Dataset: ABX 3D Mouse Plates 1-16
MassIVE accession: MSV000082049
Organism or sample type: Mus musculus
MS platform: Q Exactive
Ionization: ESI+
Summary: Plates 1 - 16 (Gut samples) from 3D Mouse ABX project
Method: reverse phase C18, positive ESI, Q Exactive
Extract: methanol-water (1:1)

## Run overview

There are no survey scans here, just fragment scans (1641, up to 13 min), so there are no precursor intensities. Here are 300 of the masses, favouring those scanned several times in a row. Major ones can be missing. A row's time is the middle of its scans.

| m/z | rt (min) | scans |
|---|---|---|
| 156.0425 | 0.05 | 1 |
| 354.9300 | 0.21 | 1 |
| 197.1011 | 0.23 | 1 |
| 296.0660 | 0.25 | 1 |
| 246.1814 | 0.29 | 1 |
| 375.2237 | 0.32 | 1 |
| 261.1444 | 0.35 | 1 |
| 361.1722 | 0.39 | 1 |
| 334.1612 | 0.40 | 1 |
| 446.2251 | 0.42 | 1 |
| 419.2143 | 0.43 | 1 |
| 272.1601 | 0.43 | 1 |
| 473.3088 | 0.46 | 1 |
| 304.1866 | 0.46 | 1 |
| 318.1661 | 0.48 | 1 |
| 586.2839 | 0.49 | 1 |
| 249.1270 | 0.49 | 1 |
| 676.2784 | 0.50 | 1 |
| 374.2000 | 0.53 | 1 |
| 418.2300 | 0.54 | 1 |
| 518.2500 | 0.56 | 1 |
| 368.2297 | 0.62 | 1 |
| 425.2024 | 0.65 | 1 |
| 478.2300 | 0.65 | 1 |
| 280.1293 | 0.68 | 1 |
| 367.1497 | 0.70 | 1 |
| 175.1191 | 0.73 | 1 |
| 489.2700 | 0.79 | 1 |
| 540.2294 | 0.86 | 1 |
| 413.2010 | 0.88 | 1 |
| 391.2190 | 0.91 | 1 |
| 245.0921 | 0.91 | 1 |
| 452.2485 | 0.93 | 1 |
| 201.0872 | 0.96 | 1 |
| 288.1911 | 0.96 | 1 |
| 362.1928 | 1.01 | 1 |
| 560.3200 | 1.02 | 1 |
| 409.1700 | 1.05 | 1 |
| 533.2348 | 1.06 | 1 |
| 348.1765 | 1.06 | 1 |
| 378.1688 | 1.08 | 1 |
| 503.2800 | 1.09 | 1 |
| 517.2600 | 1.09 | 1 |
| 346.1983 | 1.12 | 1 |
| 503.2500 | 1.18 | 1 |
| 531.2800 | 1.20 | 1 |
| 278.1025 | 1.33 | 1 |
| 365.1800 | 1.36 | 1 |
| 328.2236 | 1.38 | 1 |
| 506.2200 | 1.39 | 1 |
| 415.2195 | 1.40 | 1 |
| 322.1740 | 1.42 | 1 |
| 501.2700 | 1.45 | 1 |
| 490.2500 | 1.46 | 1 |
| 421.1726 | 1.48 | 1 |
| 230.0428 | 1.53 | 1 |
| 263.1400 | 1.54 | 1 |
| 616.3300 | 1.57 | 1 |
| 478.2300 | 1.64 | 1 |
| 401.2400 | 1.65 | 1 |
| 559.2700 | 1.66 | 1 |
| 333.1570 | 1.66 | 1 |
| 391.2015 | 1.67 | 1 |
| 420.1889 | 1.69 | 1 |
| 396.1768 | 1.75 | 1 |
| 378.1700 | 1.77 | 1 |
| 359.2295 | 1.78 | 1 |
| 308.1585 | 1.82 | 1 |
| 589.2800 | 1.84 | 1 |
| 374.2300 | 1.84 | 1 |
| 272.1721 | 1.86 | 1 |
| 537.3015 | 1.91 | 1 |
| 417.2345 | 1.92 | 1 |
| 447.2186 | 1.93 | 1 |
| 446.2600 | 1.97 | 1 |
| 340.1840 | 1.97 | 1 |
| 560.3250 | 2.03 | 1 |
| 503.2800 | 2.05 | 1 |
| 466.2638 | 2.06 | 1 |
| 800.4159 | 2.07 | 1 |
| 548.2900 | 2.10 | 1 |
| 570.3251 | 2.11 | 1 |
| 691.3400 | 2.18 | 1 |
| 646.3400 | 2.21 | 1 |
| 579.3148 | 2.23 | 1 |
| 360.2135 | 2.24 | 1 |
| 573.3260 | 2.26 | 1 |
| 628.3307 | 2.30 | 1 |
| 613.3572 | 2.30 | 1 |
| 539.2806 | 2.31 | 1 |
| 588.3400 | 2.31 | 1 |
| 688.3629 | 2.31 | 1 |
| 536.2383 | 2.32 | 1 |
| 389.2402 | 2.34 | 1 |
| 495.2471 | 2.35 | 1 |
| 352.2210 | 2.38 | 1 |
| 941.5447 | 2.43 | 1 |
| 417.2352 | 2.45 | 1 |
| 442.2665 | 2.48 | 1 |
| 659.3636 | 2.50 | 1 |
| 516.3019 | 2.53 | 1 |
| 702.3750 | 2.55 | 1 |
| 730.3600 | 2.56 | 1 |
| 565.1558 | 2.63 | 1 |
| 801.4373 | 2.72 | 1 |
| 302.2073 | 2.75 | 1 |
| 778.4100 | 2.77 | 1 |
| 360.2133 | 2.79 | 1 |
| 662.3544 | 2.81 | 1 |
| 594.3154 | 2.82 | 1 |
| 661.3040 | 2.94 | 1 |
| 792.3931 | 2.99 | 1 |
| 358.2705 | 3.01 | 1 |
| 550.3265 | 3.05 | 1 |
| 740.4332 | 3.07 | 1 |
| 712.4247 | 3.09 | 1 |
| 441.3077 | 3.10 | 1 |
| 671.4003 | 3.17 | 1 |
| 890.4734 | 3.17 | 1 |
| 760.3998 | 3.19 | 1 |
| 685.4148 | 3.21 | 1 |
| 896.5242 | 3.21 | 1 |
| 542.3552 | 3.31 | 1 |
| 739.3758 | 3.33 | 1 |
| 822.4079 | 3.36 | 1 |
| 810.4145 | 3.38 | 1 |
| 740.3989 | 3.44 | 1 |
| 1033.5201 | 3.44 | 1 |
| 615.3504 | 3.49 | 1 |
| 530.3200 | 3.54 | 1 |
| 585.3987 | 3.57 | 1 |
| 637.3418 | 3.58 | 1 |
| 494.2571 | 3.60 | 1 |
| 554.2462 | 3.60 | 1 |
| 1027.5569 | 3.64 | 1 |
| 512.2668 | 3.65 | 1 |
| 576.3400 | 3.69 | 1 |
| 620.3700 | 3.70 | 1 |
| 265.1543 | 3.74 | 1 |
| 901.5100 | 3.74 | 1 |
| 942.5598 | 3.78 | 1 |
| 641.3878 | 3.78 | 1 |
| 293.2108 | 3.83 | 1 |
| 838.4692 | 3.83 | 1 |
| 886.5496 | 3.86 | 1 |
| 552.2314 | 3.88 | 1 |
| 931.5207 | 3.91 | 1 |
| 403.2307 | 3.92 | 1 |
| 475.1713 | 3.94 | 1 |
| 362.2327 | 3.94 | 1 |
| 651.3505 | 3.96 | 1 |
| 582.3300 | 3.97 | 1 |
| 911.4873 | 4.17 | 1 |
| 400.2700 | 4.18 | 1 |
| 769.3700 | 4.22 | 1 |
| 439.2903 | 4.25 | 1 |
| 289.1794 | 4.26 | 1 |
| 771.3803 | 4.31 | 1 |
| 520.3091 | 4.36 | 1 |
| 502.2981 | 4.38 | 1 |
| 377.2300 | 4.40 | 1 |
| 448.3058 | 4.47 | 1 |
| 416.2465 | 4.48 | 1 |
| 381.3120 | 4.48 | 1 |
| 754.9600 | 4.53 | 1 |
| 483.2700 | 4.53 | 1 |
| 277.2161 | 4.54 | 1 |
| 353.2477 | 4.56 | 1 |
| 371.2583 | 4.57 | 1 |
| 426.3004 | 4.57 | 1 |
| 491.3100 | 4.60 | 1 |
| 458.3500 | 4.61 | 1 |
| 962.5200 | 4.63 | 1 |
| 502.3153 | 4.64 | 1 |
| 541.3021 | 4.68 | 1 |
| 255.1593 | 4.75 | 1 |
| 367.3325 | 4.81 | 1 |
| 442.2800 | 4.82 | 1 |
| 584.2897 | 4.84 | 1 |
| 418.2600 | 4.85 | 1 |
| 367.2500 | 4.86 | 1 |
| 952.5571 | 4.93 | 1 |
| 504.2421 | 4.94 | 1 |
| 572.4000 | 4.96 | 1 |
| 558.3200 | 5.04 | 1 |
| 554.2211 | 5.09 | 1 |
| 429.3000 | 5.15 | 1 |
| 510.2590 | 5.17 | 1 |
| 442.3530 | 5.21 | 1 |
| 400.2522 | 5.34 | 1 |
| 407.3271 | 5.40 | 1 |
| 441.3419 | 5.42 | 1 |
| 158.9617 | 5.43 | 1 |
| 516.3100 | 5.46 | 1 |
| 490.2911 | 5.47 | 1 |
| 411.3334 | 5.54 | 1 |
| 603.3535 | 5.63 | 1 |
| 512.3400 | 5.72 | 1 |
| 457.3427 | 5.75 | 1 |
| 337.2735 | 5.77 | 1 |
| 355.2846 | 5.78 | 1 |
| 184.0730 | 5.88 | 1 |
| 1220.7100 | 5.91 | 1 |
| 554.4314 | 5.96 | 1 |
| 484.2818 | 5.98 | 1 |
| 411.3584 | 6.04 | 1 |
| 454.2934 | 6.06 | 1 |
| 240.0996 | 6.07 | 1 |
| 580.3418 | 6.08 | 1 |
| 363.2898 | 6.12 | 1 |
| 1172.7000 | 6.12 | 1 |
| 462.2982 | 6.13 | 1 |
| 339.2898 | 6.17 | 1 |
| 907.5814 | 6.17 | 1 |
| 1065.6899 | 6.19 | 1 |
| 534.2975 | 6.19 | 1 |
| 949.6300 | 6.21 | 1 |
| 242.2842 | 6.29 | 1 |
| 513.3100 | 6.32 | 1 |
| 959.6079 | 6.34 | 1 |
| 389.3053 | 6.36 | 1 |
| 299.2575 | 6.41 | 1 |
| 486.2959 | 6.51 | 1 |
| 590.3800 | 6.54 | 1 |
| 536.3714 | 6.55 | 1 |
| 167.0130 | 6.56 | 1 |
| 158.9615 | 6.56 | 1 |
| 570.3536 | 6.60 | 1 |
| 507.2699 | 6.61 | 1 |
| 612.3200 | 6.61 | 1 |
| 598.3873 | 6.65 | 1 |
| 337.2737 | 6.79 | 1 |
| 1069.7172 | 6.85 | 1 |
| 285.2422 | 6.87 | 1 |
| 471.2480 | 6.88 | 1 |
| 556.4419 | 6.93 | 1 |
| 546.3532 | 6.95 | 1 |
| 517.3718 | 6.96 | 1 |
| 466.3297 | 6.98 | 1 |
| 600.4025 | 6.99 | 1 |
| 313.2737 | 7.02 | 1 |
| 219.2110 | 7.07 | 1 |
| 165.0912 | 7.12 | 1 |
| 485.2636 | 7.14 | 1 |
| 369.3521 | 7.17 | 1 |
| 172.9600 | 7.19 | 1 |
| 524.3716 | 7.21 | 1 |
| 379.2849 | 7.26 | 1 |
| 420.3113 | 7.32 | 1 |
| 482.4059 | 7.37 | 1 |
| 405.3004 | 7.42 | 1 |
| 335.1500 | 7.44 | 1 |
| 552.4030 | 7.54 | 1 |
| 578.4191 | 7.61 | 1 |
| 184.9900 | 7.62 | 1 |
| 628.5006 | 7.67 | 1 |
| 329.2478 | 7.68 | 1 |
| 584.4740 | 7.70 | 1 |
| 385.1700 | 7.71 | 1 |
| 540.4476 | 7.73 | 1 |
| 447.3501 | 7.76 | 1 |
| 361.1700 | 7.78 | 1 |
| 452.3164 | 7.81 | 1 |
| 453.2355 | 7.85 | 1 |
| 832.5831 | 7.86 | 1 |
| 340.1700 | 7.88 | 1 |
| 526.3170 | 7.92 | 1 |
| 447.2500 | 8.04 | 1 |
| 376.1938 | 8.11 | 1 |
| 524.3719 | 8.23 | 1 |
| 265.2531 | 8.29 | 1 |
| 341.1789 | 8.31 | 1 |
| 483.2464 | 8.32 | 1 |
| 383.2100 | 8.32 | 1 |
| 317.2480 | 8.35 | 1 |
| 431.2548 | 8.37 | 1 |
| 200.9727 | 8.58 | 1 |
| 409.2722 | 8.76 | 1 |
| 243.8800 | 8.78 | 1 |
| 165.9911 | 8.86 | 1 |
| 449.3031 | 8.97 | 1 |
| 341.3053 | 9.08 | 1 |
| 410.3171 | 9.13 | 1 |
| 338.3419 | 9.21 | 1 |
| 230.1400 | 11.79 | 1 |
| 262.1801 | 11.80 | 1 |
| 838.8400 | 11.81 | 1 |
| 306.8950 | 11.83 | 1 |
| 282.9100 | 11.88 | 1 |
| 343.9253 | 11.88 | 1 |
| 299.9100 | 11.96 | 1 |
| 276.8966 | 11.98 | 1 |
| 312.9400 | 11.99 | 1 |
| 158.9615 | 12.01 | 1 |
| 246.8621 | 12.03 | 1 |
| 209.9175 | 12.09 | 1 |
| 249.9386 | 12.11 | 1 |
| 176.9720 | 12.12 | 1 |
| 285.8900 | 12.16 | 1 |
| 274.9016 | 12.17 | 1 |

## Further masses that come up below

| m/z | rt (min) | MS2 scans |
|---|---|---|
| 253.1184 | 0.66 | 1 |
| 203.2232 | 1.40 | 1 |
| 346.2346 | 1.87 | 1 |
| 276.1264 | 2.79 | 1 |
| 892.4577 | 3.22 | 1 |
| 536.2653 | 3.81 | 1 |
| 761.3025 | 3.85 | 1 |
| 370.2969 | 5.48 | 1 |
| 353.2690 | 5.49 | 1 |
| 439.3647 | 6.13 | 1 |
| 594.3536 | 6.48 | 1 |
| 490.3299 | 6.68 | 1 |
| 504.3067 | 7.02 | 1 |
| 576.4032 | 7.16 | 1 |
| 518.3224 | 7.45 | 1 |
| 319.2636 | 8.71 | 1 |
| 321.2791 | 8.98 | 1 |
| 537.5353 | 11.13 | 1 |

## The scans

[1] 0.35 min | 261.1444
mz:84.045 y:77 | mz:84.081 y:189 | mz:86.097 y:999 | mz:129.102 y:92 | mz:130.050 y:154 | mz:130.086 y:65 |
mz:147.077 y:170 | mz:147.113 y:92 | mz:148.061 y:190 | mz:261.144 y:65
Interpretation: Putatively Leu-Glu (C11H20N2O5, [M+H]+): CC(C)CC(N)C(=O)NC(CCC(=O)O)C(=O)O Isomers are not excluded. Belongs to Carboxylic acids and derivatives.
Fragment ions:
261.144 = precursor
148.061 = C5H10NO4+ (loss of C6H11NO)
147.113 = C6H15N2O2+ (loss of C5H6O3)
147.077 = C5H11N2O3+ (loss of C6H10O2)
130.086 = C6H12NO2+ (loss of C5H9NO3)
130.050 = C5H8NO3+ (loss of C6H13NO2)
129.102 = C6H13N2O+ (loss of C5H8O4)
86.097 = C5H12N+ (loss of C6H9NO5)
84.081 = C5H10N+ (loss of C6H11NO5)
84.045 = C4H6NO+ (loss of C7H15NO4)

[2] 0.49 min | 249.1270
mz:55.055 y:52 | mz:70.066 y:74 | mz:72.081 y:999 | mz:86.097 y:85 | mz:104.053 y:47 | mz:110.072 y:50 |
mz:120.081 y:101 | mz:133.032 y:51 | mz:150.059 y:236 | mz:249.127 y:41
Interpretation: Level 2: C10H20N2O3S | [M+H]+ | CSCCC(NC(=O)C(N)C(C)C)C(=O)O. Compound class: Carboxylic acids and derivatives.
Fragment ions:
249.127 = precursor
150.059 = C5H12NO2S+ (*NC(CCSC)C(=O)O)
133.032 = C5H9O2S+ (*C(CCSC)C(=O)O)
104.053 = C4H10NS+ (loss of C6H11NO3)
86.097 = C5H12N+ (loss of C5H9NO3S)
72.081 = C4H10N+ valine immonium
70.066 = C4H8N+ (loss of C6H13NO3S)
55.055 = C4H7+ (loss of C6H14N2O3S)

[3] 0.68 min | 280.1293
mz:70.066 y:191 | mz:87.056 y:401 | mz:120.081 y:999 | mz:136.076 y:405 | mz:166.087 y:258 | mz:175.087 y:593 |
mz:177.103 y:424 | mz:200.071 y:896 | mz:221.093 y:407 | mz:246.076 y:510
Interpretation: Level 2: asparaginyl-phenylalanine | C13H17N3O4 | [M+H]+ | NC(=O)CC(N)C(=O)NC(Cc1ccccc1)C(=O)O. Compound class: Organic acids and derivatives > Carboxylic acids and derivatives.
Fragment ions:
221.093 = C11H13N2O3+ (*C(N)C(=O)NC(Cc1ccccc1)C(=O)O)
200.071 = C12H10NO2+
177.103 = C10H13N2O+ (loss of C3H5NO3)
175.087 = C10H11N2O+ (loss of C3H7NO3)
166.087 = C9H12NO2+ (*NC(Cc1ccccc1)C(=O)O)
120.081 = C8H10N+ phenylalanine immonium
87.056 = C3H7N2O+ (loss of C10H11NO3)
70.066 = C4H8N+

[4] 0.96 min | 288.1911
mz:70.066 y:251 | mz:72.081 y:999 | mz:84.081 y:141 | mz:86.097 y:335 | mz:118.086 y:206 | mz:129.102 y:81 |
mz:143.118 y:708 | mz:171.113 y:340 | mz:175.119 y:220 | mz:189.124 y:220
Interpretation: [M+H]+ of C13H25N3O4; a weak lead is Val-Ala-Val, CC(NC(=O)C(N)C(C)C)C(=O)NC(C(=O)O)C(C)C or something close to it. Class: Polypeptides.
Fragment ions:
189.124 = C8H17N2O3+ (loss of C5H9NO)
171.113 = C8H15N2O2+ (loss of C5H11NO2)
143.118 = C7H15N2O+ (loss of C6H11NO3)
129.102 = C6H13N2O+ (loss of C7H13NO3)
118.086 = C5H12NO2+ (loss of C8H14N2O2)
86.097 = C5H12N+
84.081 = C5H10N+
72.081 = C4H10N+
70.066 = C4H8N+

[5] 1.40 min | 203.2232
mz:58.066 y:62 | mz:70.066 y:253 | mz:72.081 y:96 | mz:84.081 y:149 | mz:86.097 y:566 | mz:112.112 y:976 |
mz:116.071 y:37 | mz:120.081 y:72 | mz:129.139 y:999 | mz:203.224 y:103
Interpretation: C10H26N4, seen as [M+H]+; assigned to Spermine, NCCCNCCCCNCCCN. Class: Organonitrogen compounds.
Possible structures for C10H26N4 [M+H]+ (probability):
Spermine, NCCCNCCCCNCCCN (0.90)
other (0.10)
Fragment ions:
203.224 = precursor
129.139 = C7H17N2+ (*CCCCNCCCN)
86.097 = C5H12N+ (loss of C5H15N3)
84.081 = C5H10N+
72.081 = C4H10N+ (loss of C6H17N3)
70.066 = C4H8N+
58.066 = C3H8N+ (loss of C7H19N3)

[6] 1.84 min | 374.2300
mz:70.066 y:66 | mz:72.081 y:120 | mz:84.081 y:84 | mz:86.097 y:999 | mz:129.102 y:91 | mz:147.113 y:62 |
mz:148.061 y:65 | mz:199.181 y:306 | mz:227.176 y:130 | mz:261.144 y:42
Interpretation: [M+H]+ of C17H31N3O6; a weak lead is Ile-Ile-Glu, CCC(C)C(N)C(=O)NC(C(=O)NC(CCC(=O)O)C(=O)O)C(C)CC or something close to it.
Possible structures for C17H31N3O6 [M+H]+ (probability):
Ile-Ile-Glu, CCC(C)C(N)C(=O)NC(C(=O)NC(CCC(=O)O)C(=O)O)C(C)CC (0.16)
Leu-Leu-Glu, CC(C)CC(N)C(=O)NC(CC(C)C)C(=O)NC(CCC(=O)O)C(=O)O (0.10)
Ile-Leu-Glu, CCC(C)C(N)C(=O)NC(CC(C)C)C(=O)NC(CCC(=O)O)C(=O)O (0.07)
Leu-Ile-Glu, CCC(C)C(NC(=O)C(N)CC(C)C)C(=O)NC(CCC(=O)O)C(=O)O (0.05)
other (0.62)
Fragment ions:
261.144 = C11H21N2O5+ (loss of C6H11NO)
227.176 = C12H23N2O2+ (loss of C5H9NO4)
199.181 = C11H23N2O+ (loss of C6H9NO5)
148.061 = C5H10NO4+
147.113 = C6H15N2O2+
129.102 = C6H13N2O+
86.097 = C5H12N+
84.081 = C5H10N+
72.081 = C4H10N+
70.066 = C4H8N+

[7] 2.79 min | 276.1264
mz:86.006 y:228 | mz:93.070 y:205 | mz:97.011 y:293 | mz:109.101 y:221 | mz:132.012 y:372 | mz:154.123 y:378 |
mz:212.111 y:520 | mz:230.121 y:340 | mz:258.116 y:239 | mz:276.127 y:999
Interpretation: [M+H]+ of C12H21NO4S; best candidate, uncertain: 2-(7-carboxyheptyl)-1,3-thiazolidine-4-carboxylic acid, O=C(O)CCCCCCCC1NC(C(=O)O)CS1. Class: Carboxylic acids and derivatives.
Possible structures for C12H21NO4S [M+H]+ (probability):
2-(7-carboxyheptyl)-1,3-thiazolidine-4-carboxylic acid, O=C(O)CCCCCCCC1NC(C(=O)O)CS1 (0.68)
other (0.32)
Fragment ions:
276.127 = precursor
258.116 = C12H20NO3S+ (loss of H2O)
230.121 = C11H20NO2S+ (loss of CH2O2)
212.111 = C11H18NOS+ (loss of CH2O2 + H2O)
154.123 = C9H16NO+ (loss of C3H6O3S)
132.012 = C4H6NO2S+ (loss of C8H16O2)
109.101 = C8H13+ (loss of C4H9NO4S)
97.011 = C5H5S+ (loss of C7H17NO4)
93.070 = C7H9+ (loss of C5H13NO4S)
86.006 = C3H4NS+ (loss of C9H18O4)

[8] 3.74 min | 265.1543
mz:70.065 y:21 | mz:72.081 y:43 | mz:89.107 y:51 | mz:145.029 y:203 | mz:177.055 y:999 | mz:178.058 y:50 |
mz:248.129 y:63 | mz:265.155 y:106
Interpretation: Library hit: Feruloylputrescine; C14H20N2O3; [M+H]+; COc1cc(C=CC(=O)NCCCCN)ccc1O.
Fragment ions:
265.155 = precursor
248.129 = C14H18NO3+ (loss of NH3)
177.055 = C10H9O3+ feruloyl acylium
145.029 = C9H5O2+
89.107 = C4H13N2+ (*NCCCCN)
72.081 = C4H10N+ (*CCCCN)

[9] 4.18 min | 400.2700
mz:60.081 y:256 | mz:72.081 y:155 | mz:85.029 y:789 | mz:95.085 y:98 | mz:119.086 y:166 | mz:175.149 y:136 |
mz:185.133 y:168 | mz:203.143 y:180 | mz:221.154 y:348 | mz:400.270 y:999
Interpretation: acylcarnitine; CAR 14:2;O2; C21H37NO6; [M+H]+. The places of the oxygens and of any double bond are not determined.
Fragment ions:
400.270 = precursor
221.154 = C14H21O2+ (loss of C7H17NO4)
203.143 = C14H19O+
185.133 = C14H17+
175.149 = C13H19+
119.086 = C9H11+
95.085 = C7H11+
85.029 = C4H5O2+
72.081 = C4H10N+
60.081 = C3H10N+

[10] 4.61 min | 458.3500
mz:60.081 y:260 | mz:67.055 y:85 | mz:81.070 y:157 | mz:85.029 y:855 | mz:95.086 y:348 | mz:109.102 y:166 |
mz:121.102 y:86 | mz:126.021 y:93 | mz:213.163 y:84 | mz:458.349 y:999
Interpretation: Level 3: CAR 18:1;O2 | C25H47NO6 | [M+H]+. The places of the oxygens and of any double bond are not determined.
Fragment ions:
458.349 = precursor
121.102 = C9H13+
109.102 = C8H13+
95.086 = C7H11+
85.029 = C4H5O2+
81.070 = C6H9+
67.055 = C5H7+
60.081 = C3H10N+

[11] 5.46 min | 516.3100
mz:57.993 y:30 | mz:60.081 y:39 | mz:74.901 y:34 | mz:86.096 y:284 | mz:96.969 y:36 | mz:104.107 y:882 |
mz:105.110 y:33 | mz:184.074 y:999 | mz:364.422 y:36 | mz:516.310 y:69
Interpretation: lysophosphatidylcholine; LPC 18:4; C26H46NO7P; [M+H]+.
Fragment ions:
516.310 = precursor
184.074 = C5H15NO4P+
104.107 = C5H14NO+
86.096 = C5H12N+

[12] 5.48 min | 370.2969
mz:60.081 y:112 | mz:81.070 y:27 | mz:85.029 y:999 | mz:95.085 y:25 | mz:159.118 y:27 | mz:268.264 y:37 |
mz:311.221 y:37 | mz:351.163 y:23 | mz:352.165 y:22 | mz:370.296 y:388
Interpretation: [M+H]+ of CAR 14:1, C21H39NO4 (rule-based lipid annotation).
Fragment ions:
370.296 = precursor
85.029 = C4H5O2+
60.081 = C3H10N+

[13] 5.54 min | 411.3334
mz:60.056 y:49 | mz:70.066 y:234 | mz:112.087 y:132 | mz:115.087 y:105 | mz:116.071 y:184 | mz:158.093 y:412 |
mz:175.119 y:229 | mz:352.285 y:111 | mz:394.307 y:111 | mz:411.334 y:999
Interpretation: Lipid FA 16:1 amide of arginine (C22H42N4O3, [M+H]+), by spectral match.
Fragment ions:
411.334 = precursor
352.285 = C21H38NO3+ (loss of CH5N3)
175.119 = C6H15N4O2+
158.093 = C6H12N3O2+
116.071 = C5H10NO2+
115.087 = C5H11N2O+
112.087 = C5H10N3+
70.066 = C4H8N+

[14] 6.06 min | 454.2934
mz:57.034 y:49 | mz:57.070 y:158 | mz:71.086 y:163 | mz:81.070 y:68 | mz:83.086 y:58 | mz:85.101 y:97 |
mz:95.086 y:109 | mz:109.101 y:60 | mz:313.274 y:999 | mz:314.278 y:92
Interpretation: lysophosphatidylethanolamine; LPE 16:0; C21H44NO7P; [M+H]+.
Fragment ions:
313.274 = C19H37O3+ (loss of C2H8NO4P)
109.101 = C8H13+
95.086 = C7H11+
85.101 = C6H13+
83.086 = C6H11+
81.070 = C6H9+
71.086 = C5H11+
57.070 = C4H9+
57.034 = C3H5O+

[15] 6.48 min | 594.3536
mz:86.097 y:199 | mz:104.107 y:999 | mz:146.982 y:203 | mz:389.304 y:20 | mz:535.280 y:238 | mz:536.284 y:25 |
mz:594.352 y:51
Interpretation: A weak lead: LPC 22:4, C30H54NO7P, [M+Na]+.
Fragment ions:
594.352 = precursor
535.280 = C27H45NaO7P+ (loss of C3H9N)
146.982 = C2H5NaO4P+
104.107 = C5H14NO+
86.097 = C5H12N+

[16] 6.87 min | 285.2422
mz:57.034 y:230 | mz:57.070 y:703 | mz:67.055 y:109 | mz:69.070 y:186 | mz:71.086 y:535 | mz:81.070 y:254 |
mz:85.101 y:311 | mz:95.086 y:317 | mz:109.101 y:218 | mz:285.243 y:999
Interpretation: [M+H-H2O]+ of MG 14:0, C17H34O4; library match, given at the level the spectrum supports. Class: monoacylglycerol.
Fragment ions:
285.243 = precursor
109.101 = C8H13+ (loss of C9H20O3)
95.086 = C7H11+ (loss of C10H22O3)
85.101 = C6H13+
81.070 = C6H9+
71.086 = C5H11+
69.070 = C5H9+
67.055 = C5H7+
57.070 = C4H9+
57.034 = C3H5O+

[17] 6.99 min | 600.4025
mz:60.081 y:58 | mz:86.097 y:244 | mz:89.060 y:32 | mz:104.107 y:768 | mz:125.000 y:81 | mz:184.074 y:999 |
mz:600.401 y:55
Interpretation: Fragments are those of a lysophosphatidylcholine. Mass fits LPC 24:4, C32H58NO7P, as [M+H]+.
Fragment ions:
600.401 = precursor
184.074 = C5H15NO4P+
125.000 = C2H6O4P+
104.107 = C5H14NO+
86.097 = C5H12N+
60.081 = C3H10N+

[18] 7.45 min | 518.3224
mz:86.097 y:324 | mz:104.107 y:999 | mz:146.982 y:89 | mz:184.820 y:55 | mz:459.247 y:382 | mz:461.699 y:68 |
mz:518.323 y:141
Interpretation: Likely the lipid LPC 16:0 (C24H50NO7P, [M+Na]+).
Fragment ions:
518.323 = precursor
146.982 = C2H5NaO4P+
104.107 = C5H14NO+
86.097 = C5H12N+

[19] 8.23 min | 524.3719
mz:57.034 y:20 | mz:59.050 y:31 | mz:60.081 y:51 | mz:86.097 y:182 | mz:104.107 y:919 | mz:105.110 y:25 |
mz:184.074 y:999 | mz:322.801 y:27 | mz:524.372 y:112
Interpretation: Level 3: LPC 18:0 | C26H54NO7P | [M+H]+.
Fragment ions:
524.372 = precursor
184.074 = C5H15NO4P+
104.107 = C5H14NO+
86.097 = C5H12N+
60.081 = C3H10N+

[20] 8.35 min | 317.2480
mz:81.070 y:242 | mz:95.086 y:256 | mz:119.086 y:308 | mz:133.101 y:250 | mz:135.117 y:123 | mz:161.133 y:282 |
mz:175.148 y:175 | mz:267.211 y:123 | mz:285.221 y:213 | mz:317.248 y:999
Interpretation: A weak lead: FA 20:5 methyl ester, C21H32O2, [M+H]+.
Fragment ions:
317.248 = precursor
285.221 = C20H29O+ (loss of CH4O)
267.211 = C20H27+
175.148 = C13H19+ (loss of C8H14O2)
161.133 = C12H17+ (loss of C9H16O2)
135.117 = C10H15+ (loss of C11H18O2)
133.101 = C10H13+ (loss of C11H20O2)
119.086 = C9H11+ (loss of C12H22O2)
95.086 = C7H11+
81.070 = C6H9+

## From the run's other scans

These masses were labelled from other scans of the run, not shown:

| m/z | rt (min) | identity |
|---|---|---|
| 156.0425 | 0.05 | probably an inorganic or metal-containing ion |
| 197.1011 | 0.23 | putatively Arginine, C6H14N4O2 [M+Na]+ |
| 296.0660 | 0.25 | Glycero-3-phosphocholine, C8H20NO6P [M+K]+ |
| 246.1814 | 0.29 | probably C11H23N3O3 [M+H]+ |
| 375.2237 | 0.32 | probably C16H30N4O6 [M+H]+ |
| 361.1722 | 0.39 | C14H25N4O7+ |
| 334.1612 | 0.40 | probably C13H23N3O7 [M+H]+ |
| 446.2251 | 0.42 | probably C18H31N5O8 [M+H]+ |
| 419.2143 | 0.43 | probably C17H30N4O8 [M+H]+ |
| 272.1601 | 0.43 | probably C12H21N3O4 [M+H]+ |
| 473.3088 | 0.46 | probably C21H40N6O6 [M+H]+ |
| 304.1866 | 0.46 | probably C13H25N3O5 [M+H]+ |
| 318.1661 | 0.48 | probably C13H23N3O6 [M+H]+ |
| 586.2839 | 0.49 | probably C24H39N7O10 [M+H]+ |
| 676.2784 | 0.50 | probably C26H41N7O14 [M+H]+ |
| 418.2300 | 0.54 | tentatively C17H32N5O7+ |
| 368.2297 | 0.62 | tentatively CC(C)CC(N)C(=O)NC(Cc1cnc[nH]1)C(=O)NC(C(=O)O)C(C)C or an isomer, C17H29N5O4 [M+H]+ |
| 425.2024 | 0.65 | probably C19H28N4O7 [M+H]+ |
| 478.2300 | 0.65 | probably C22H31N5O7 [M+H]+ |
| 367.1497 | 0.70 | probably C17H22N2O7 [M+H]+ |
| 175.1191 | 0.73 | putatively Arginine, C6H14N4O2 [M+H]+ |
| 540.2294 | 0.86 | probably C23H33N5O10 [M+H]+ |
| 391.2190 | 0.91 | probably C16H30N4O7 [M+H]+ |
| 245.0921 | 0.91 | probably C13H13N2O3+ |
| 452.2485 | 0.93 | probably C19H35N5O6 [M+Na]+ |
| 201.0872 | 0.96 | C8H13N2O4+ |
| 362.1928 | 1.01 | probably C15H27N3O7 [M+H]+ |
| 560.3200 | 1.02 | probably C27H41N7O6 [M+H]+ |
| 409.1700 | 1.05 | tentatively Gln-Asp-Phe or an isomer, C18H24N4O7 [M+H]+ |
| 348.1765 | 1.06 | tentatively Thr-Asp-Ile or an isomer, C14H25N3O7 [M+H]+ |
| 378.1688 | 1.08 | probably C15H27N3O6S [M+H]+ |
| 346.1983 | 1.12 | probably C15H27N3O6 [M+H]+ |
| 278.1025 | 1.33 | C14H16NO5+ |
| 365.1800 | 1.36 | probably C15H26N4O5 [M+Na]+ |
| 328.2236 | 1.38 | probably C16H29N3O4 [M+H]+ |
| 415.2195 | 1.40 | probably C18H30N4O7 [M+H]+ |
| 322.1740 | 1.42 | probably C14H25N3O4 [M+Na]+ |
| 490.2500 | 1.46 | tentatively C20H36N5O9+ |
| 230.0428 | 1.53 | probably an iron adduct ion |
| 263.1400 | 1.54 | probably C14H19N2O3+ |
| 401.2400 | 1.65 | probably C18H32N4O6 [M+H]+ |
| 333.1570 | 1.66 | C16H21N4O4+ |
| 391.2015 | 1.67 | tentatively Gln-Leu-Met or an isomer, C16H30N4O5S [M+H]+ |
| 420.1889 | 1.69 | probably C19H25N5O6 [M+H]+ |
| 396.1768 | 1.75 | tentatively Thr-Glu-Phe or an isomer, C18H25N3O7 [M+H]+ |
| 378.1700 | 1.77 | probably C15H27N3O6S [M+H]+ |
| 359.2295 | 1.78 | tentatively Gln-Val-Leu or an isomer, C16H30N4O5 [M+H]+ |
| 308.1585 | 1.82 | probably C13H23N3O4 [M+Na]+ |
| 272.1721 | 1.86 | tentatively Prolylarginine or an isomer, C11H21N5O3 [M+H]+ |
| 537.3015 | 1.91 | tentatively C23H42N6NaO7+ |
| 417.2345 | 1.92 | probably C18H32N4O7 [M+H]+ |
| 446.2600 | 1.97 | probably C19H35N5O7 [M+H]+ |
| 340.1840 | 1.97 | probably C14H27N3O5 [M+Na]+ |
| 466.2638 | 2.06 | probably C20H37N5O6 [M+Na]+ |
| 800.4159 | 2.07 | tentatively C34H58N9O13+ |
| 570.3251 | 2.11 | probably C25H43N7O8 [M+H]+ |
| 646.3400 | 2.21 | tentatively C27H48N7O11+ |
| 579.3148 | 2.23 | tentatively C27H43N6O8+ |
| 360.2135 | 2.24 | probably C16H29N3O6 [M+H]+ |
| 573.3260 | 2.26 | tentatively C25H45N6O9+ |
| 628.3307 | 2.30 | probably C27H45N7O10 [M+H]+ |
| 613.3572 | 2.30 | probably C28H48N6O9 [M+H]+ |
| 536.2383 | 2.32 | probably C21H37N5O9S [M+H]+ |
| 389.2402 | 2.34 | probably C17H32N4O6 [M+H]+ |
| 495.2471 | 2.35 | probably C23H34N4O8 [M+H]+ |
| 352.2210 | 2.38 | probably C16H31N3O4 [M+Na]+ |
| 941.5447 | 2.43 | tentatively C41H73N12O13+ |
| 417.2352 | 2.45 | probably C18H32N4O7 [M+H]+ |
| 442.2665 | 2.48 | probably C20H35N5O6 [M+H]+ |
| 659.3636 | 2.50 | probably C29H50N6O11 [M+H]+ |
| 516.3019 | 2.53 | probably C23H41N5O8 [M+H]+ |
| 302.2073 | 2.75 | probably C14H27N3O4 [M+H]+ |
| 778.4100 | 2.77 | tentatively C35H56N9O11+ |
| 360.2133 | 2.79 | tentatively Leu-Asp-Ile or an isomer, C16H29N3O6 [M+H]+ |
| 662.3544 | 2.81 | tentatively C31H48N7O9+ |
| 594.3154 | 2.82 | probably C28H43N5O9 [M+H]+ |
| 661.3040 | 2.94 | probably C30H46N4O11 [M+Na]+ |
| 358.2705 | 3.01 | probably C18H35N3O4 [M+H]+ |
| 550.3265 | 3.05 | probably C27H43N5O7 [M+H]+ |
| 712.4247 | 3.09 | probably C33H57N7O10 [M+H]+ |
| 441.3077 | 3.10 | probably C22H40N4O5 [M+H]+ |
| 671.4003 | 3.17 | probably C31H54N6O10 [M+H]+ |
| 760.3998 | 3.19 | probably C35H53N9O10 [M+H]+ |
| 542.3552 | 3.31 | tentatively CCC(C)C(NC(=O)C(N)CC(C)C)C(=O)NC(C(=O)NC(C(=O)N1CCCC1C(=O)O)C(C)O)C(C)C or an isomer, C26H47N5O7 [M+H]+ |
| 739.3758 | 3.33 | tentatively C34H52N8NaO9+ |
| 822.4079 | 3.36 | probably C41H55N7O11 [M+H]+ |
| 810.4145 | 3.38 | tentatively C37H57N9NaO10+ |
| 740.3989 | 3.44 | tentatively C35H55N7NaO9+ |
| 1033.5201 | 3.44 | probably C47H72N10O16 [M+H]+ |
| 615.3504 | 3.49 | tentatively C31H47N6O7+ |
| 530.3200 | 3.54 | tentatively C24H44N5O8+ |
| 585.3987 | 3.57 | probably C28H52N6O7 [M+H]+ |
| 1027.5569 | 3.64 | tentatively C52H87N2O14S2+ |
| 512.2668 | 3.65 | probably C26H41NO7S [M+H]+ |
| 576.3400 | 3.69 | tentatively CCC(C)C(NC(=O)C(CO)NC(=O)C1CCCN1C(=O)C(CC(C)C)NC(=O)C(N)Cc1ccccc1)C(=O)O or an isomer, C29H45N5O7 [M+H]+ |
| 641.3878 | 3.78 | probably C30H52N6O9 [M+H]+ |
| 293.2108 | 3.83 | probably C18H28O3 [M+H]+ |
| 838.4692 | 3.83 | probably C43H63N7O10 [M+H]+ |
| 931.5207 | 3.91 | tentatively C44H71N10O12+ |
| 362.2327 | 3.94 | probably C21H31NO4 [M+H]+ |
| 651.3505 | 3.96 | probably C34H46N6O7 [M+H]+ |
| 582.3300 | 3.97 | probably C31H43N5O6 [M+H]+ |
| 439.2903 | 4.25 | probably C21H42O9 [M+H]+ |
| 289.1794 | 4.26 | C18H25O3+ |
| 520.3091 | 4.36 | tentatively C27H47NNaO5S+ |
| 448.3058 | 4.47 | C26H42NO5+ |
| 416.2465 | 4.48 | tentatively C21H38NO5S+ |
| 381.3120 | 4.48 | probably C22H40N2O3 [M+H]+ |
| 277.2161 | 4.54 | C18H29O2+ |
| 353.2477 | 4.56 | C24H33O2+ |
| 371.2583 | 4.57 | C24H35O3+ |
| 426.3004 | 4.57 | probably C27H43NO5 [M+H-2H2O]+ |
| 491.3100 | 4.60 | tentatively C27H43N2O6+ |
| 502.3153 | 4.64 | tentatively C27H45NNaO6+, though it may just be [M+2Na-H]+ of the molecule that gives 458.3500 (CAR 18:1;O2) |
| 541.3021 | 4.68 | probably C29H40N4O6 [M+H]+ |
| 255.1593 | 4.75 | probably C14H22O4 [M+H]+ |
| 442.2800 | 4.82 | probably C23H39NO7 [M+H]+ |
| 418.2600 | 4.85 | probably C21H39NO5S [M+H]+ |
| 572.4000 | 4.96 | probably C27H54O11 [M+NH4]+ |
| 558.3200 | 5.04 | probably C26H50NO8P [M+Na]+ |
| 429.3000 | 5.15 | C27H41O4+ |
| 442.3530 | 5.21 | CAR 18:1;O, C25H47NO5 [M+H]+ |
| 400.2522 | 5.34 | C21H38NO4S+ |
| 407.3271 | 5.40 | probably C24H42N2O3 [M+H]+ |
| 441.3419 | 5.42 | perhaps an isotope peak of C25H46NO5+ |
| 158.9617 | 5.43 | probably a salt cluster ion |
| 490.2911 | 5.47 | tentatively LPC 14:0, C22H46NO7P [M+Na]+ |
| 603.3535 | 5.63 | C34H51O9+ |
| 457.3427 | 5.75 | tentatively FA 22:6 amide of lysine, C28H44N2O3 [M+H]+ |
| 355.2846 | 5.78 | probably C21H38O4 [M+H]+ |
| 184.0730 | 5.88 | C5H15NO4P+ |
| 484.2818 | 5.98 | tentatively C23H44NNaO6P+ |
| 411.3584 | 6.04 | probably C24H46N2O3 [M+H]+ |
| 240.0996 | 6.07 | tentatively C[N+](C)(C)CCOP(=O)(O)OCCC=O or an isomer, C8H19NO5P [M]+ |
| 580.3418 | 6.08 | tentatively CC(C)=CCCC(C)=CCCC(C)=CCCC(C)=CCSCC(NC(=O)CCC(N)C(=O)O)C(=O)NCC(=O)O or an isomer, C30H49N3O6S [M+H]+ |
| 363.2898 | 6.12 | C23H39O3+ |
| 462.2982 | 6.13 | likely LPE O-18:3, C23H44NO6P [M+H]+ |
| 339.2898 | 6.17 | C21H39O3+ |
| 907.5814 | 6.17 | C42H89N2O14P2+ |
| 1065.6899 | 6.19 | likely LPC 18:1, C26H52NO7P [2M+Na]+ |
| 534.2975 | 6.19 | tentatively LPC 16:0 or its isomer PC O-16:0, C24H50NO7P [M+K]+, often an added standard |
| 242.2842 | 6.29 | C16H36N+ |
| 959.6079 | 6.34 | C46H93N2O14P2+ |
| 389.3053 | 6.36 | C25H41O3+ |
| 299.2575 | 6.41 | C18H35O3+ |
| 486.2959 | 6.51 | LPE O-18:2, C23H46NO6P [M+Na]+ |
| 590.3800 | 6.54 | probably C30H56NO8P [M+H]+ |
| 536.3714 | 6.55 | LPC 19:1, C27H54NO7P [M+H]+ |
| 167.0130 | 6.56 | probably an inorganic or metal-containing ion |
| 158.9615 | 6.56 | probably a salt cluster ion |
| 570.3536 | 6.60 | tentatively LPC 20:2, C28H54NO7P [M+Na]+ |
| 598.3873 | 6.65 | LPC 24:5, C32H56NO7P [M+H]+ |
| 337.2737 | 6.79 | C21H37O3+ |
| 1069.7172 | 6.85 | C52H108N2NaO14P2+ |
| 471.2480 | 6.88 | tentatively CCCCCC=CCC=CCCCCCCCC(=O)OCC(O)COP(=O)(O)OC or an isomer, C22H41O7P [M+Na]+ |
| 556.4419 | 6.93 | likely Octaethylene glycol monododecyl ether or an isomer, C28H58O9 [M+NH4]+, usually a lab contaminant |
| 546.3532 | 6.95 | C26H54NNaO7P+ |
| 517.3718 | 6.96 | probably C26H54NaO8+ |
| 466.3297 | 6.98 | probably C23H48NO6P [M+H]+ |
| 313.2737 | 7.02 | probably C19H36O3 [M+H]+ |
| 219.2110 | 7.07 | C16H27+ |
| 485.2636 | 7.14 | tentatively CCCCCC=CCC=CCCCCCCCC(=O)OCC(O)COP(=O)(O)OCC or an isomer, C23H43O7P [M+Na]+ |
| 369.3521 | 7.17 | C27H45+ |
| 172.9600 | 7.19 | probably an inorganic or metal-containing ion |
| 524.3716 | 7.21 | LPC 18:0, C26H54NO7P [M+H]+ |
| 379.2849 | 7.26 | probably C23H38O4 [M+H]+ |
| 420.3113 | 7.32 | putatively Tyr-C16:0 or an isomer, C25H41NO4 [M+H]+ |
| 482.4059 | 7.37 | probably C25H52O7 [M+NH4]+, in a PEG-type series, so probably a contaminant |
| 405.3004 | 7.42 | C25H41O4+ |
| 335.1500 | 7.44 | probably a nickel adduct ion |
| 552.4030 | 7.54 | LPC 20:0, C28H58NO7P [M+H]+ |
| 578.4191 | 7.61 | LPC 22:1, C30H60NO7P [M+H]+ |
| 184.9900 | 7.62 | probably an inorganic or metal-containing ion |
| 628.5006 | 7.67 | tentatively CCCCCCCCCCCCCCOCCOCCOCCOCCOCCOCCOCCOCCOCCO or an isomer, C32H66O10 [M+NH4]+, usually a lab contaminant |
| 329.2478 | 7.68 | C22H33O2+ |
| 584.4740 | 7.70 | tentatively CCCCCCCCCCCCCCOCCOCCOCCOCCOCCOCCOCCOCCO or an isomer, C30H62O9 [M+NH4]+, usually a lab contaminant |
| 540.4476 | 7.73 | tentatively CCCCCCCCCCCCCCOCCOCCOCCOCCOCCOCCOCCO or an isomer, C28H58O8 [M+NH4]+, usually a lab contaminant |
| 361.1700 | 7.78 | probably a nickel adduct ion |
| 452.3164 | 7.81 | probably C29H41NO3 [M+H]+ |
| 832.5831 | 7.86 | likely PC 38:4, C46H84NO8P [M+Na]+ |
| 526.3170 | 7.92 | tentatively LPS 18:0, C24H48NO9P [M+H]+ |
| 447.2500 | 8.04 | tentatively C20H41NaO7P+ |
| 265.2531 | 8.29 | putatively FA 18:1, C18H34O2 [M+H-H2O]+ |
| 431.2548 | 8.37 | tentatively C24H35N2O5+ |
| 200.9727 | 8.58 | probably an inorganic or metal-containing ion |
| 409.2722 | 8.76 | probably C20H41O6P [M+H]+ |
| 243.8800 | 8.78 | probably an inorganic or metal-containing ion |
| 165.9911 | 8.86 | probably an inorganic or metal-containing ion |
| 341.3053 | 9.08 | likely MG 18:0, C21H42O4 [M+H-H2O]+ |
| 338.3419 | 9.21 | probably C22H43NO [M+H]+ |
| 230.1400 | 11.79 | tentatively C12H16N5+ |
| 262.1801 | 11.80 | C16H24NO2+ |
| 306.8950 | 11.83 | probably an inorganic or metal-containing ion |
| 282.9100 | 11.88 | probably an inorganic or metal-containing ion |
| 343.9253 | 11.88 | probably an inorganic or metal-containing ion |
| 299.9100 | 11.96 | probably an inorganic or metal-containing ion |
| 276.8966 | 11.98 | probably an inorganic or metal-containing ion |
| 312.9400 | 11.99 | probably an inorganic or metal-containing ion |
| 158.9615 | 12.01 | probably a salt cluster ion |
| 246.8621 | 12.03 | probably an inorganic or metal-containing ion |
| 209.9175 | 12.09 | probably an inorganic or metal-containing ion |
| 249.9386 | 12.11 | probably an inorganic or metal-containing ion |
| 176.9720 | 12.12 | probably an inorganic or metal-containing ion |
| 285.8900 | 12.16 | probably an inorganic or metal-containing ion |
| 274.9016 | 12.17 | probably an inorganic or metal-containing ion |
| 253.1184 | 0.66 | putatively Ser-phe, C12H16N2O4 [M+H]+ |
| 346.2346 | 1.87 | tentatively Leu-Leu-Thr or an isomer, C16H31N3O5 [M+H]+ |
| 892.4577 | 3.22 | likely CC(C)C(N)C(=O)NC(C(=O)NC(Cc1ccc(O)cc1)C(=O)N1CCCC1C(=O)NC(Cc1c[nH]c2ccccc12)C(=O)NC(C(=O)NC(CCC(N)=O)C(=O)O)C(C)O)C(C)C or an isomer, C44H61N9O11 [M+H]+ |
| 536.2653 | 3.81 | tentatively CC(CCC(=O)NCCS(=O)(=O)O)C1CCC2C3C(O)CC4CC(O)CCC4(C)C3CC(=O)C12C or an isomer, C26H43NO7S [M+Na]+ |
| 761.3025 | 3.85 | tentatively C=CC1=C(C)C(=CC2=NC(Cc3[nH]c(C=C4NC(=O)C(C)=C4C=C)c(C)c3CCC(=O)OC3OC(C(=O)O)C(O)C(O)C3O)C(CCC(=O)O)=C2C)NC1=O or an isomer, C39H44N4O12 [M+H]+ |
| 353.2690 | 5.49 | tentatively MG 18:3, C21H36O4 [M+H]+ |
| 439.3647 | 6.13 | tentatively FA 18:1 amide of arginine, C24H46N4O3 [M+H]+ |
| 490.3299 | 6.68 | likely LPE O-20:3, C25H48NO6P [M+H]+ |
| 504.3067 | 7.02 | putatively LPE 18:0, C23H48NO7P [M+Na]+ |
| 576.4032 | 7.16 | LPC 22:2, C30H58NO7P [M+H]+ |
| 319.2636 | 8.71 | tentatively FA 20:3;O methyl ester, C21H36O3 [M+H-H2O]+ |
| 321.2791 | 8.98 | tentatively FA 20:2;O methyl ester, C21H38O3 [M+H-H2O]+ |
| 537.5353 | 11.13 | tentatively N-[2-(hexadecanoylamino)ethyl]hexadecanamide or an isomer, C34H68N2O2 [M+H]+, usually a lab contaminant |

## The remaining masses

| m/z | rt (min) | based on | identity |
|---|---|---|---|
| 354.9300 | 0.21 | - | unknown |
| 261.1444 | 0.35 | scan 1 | putatively Leu-Glu or an isomer, C11H20N2O5 [M+H]+ |
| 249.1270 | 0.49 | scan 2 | putatively CSCCC(NC(=O)C(N)C(C)C)C(=O)O, C10H20N2O3S [M+H]+ |
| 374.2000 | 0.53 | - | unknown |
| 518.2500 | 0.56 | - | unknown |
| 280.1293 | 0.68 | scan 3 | putatively asparaginyl-phenylalanine, C13H17N3O4 [M+H]+ |
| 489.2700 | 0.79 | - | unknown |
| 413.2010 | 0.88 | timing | probably [M+Na]+ of the molecule that gives 391.2190 (C16H30N4O7) |
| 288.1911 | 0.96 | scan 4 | tentatively Val-Ala-Val or an isomer, C13H25N3O4 [M+H]+ |
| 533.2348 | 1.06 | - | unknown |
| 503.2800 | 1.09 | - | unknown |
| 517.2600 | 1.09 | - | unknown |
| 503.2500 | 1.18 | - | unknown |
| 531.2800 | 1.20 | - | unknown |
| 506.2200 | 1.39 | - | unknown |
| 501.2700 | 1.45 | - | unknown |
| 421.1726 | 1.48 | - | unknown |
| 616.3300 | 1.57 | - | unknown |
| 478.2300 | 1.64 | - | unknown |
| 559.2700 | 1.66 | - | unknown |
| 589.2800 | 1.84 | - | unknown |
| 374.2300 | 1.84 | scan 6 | tentatively Ile-Ile-Glu or an isomer, C17H31N3O6 [M+H]+ |
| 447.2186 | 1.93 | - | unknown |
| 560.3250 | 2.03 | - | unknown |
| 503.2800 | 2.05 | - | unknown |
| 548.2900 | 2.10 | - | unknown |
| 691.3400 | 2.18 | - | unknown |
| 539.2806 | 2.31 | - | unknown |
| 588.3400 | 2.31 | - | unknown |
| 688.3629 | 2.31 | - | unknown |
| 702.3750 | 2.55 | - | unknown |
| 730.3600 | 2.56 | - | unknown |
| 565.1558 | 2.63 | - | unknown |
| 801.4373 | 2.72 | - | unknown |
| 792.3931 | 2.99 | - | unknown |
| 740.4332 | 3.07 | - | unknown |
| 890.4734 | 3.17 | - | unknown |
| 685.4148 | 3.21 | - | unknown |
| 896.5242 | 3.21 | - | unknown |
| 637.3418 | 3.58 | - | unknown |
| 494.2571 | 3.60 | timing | probably [M+H-H2O]+ of the molecule that gives 512.2668 (C26H41NO7S) |
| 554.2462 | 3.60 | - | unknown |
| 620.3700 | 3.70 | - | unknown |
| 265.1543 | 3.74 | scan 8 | putatively Feruloylputrescine, C14H20N2O3 [M+H]+ |
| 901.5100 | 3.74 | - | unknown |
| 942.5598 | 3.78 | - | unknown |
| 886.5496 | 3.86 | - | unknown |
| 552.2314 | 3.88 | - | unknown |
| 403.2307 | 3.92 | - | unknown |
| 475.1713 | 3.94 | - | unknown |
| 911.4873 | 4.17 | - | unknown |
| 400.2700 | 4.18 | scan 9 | CAR 14:2;O2, C21H37NO6 [M+H]+ |
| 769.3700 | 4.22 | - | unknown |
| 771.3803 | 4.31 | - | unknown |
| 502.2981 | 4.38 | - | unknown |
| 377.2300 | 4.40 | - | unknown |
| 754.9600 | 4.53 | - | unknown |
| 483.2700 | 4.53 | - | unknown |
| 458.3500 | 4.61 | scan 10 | CAR 18:1;O2, C25H47NO6 [M+H]+ |
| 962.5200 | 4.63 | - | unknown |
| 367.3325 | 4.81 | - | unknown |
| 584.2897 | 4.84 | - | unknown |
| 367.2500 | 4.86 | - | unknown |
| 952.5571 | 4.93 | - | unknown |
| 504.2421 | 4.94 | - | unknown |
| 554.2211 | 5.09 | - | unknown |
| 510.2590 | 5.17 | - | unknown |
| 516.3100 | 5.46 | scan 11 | LPC 18:4, C26H46NO7P [M+H]+ |
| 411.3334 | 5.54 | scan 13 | putatively FA 16:1 amide of arginine, C22H42N4O3 [M+H]+ |
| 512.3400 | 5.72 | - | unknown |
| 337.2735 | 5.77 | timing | probably [M+H-H2O]+ of the molecule that gives 355.2846 (C21H38O4) |
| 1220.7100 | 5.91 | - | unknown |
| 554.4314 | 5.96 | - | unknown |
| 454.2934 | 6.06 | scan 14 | LPE 16:0, C21H44NO7P [M+H]+ |
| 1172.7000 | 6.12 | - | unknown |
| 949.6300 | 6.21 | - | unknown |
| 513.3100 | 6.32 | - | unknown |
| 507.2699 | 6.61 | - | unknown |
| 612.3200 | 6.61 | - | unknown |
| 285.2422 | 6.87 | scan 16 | putatively MG 14:0, C17H34O4 [M+H-H2O]+ |
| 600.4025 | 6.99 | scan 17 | LPC 24:4, C32H58NO7P [M+H]+ |
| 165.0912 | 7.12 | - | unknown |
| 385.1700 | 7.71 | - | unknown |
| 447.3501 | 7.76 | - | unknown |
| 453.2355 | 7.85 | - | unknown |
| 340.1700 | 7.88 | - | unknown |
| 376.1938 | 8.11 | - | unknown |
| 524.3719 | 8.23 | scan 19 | LPC 18:0, C26H54NO7P [M+H]+ |
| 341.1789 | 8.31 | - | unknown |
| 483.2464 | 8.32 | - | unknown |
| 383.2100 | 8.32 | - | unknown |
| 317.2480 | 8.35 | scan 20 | tentatively FA 20:5 methyl ester, C21H32O2 [M+H]+ |
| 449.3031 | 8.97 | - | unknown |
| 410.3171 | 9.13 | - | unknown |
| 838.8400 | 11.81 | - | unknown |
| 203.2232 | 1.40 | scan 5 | Spermine, C10H26N4 [M+H]+ |
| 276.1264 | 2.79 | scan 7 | tentatively 2-(7-carboxyheptyl)-1,3-thiazolidine-4-carboxylic acid, C12H21NO4S [M+H]+ |
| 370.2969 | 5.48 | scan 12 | CAR 14:1, C21H39NO4 [M+H]+ |
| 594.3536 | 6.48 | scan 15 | tentatively LPC 22:4, C30H54NO7P [M+Na]+ |
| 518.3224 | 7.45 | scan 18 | likely LPC 16:0, C24H50NO7P [M+Na]+ |

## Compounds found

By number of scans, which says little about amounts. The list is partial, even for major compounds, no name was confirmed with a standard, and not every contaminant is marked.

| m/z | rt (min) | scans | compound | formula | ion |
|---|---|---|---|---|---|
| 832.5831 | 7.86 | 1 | likely PC 38:4 | C46H84NO8P | [M+Na]+ |
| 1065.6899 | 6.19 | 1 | likely LPC 18:1 | C26H52NO7P | [2M+Na]+ |
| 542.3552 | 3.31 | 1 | tentatively CCC(C)C(NC(=O)C(N)CC(C)C)C(=O)NC(C(=O)NC(C(=O)N1CCCC1C(=O)O)C(C)O)C(C)C or an isomer | C26H47N5O7 | [M+H]+ |
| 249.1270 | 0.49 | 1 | putatively CSCCC(NC(=O)C(N)C(C)C)C(=O)O | C10H20N2O3S | [M+H]+ |
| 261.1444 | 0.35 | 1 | putatively Leu-Glu or an isomer | C11H20N2O5 | [M+H]+ |
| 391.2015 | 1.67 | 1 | tentatively Gln-Leu-Met or an isomer | C16H30N4O5S | [M+H]+ |
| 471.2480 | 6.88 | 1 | tentatively CCCCCC=CCC=CCCCCCCCC(=O)OCC(O)COP(=O)(O)OC or an isomer | C22H41O7P | [M+Na]+ |
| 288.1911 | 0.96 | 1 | tentatively Val-Ala-Val or an isomer | C13H25N3O4 | [M+H]+ |
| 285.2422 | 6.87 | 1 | putatively MG 14:0 | C17H34O4 | [M+H-H2O]+ |
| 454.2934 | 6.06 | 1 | LPE 16:0 | C21H44NO7P | [M+H]+ |
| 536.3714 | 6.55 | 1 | LPC 19:1 | C27H54NO7P | [M+H]+ |
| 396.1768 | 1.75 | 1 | tentatively Thr-Glu-Phe or an isomer | C18H25N3O7 | [M+H]+ |
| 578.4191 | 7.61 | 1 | LPC 22:1 | C30H60NO7P | [M+H]+ |
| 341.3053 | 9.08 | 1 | likely MG 18:0 | C21H42O4 | [M+H-H2O]+ |
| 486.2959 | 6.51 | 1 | LPE O-18:2 | C23H46NO6P | [M+Na]+ |
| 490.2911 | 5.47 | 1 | tentatively LPC 14:0 | C22H46NO7P | [M+Na]+ |
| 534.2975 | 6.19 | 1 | tentatively LPC 16:0 or its isomer PC O-16:0, often an added standard | C24H50NO7P | [M+K]+ |
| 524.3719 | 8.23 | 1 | LPC 18:0 | C26H54NO7P | [M+H]+ |
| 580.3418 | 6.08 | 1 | tentatively CC(C)=CCCC(C)=CCCC(C)=CCCC(C)=CCSCC(NC(=O)CCC(N)C(=O)O)C(=O)NCC(=O)O or an isomer | C30H49N3O6S | [M+H]+ |
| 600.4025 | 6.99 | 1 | LPC 24:4 | C32H58NO7P | [M+H]+ |
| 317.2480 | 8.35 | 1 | tentatively FA 20:5 methyl ester | C21H32O2 | [M+H]+ |
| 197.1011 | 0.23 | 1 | putatively Arginine | C6H14N4O2 | [M+Na]+ |
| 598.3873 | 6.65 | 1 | LPC 24:5 | C32H56NO7P | [M+H]+ |
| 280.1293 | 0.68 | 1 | putatively asparaginyl-phenylalanine | C13H17N3O4 | [M+H]+ |
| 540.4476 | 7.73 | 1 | tentatively CCCCCCCCCCCCCCOCCOCCOCCOCCOCCOCCOCCO or an isomer, usually a lab contaminant | C28H58O8 | [M+NH4]+ |
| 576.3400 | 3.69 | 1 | tentatively CCC(C)C(NC(=O)C(CO)NC(=O)C1CCCN1C(=O)C(CC(C)C)NC(=O)C(N)Cc1ccccc1)C(=O)O or an isomer | C29H45N5O7 | [M+H]+ |
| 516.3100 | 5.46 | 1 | LPC 18:4 | C26H46NO7P | [M+H]+ |
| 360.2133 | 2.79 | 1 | tentatively Leu-Asp-Ile or an isomer | C16H29N3O6 | [M+H]+ |
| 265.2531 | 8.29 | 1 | putatively FA 18:1 | C18H34O2 | [M+H-H2O]+ |
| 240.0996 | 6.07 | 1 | tentatively C[N+](C)(C)CCOP(=O)(O)OCCC=O or an isomer | C8H19NO5P | [M]+ |
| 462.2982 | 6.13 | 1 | likely LPE O-18:3 | C23H44NO6P | [M+H]+ |
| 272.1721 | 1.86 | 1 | tentatively Prolylarginine or an isomer | C11H21N5O3 | [M+H]+ |
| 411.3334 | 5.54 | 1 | putatively FA 16:1 amide of arginine | C22H42N4O3 | [M+H]+ |
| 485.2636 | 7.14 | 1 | tentatively CCCCCC=CCC=CCCCCCCCC(=O)OCC(O)COP(=O)(O)OCC or an isomer | C23H43O7P | [M+Na]+ |
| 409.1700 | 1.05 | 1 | tentatively Gln-Asp-Phe or an isomer | C18H24N4O7 | [M+H]+ |
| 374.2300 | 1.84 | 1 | tentatively Ile-Ile-Glu or an isomer | C17H31N3O6 | [M+H]+ |
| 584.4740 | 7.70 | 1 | tentatively CCCCCCCCCCCCCCOCCOCCOCCOCCOCCOCCOCCOCCO or an isomer, usually a lab contaminant | C30H62O9 | [M+NH4]+ |
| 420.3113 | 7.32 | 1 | putatively Tyr-C16:0 or an isomer | C25H41NO4 | [M+H]+ |
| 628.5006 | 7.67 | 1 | tentatively CCCCCCCCCCCCCCOCCOCCOCCOCCOCCOCCOCCOCCOCCO or an isomer, usually a lab contaminant | C32H66O10 | [M+NH4]+ |
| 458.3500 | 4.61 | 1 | CAR 18:1;O2 | C25H47NO6 | [M+H]+ |
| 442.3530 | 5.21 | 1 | CAR 18:1;O | C25H47NO5 | [M+H]+ |
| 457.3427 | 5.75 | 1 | tentatively FA 22:6 amide of lysine | C28H44N2O3 | [M+H]+ |
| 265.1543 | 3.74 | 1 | putatively Feruloylputrescine | C14H20N2O3 | [M+H]+ |
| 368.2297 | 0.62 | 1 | tentatively CC(C)CC(N)C(=O)NC(Cc1cnc[nH]1)C(=O)NC(C(=O)O)C(C)C or an isomer | C17H29N5O4 | [M+H]+ |
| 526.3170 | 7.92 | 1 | tentatively LPS 18:0 | C24H48NO9P | [M+H]+ |
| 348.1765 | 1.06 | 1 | tentatively Thr-Asp-Ile or an isomer | C14H25N3O7 | [M+H]+ |
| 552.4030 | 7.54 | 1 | LPC 20:0 | C28H58NO7P | [M+H]+ |
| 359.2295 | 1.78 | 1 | tentatively Gln-Val-Leu or an isomer | C16H30N4O5 | [M+H]+ |
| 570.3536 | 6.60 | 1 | tentatively LPC 20:2 | C28H54NO7P | [M+Na]+ |
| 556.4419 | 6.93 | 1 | likely Octaethylene glycol monododecyl ether or an isomer, usually a lab contaminant | C28H58O9 | [M+NH4]+ |
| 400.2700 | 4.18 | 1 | CAR 14:2;O2 | C21H37NO6 | [M+H]+ |
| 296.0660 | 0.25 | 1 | Glycero-3-phosphocholine | C8H20NO6P | [M+K]+ |
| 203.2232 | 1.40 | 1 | Spermine | C10H26N4 | [M+H]+ |
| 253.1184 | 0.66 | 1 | putatively Ser-phe | C12H16N2O4 | [M+H]+ |
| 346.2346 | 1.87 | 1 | tentatively Leu-Leu-Thr or an isomer | C16H31N3O5 | [M+H]+ |
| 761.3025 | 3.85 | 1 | tentatively C=CC1=C(C)C(=CC2=NC(Cc3[nH]c(C=C4NC(=O)C(C)=C4C=C)c(C)c3CCC(=O)OC3OC(C(=O)O)C(O)C(O)C3O)C(CCC(=O)O)=C2C)NC1=O or an isomer | C39H44N4O12 | [M+H]+ |
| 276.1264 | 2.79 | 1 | tentatively 2-(7-carboxyheptyl)-1,3-thiazolidine-4-carboxylic acid | C12H21NO4S | [M+H]+ |
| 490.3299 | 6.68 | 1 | likely LPE O-20:3 | C25H48NO6P | [M+H]+ |
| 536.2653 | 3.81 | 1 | tentatively CC(CCC(=O)NCCS(=O)(=O)O)C1CCC2C3C(O)CC4CC(O)CCC4(C)C3CC(=O)C12C or an isomer | C26H43NO7S | [M+Na]+ |
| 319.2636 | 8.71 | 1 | tentatively FA 20:3;O methyl ester | C21H36O3 | [M+H-H2O]+ |
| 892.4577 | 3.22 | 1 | likely CC(C)C(N)C(=O)NC(C(=O)NC(Cc1ccc(O)cc1)C(=O)N1CCCC1C(=O)NC(Cc1c[nH]c2ccccc12)C(=O)NC(C(=O)NC(CCC(N)=O)C(=O)O)C(C)O)C(C)C or an isomer | C44H61N9O11 | [M+H]+ |
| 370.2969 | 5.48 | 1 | CAR 14:1 | C21H39NO4 | [M+H]+ |
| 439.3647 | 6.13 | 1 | tentatively FA 18:1 amide of arginine | C24H46N4O3 | [M+H]+ |
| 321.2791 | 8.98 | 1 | tentatively FA 20:2;O methyl ester | C21H38O3 | [M+H-H2O]+ |
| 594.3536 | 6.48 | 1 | tentatively LPC 22:4 | C30H54NO7P | [M+Na]+ |
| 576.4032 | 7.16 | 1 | LPC 22:2 | C30H58NO7P | [M+H]+ |
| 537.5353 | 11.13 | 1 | tentatively N-[2-(hexadecanoylamino)ethyl]hexadecanamide or an isomer, usually a lab contaminant | C34H68N2O2 | [M+H]+ |
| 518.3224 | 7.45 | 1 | likely LPC 16:0 | C24H50NO7P | [M+Na]+ |
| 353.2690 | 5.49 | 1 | tentatively MG 18:3 | C21H36O4 | [M+H]+ |
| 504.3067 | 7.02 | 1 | putatively LPE 18:0 | C23H48NO7P | [M+Na]+ |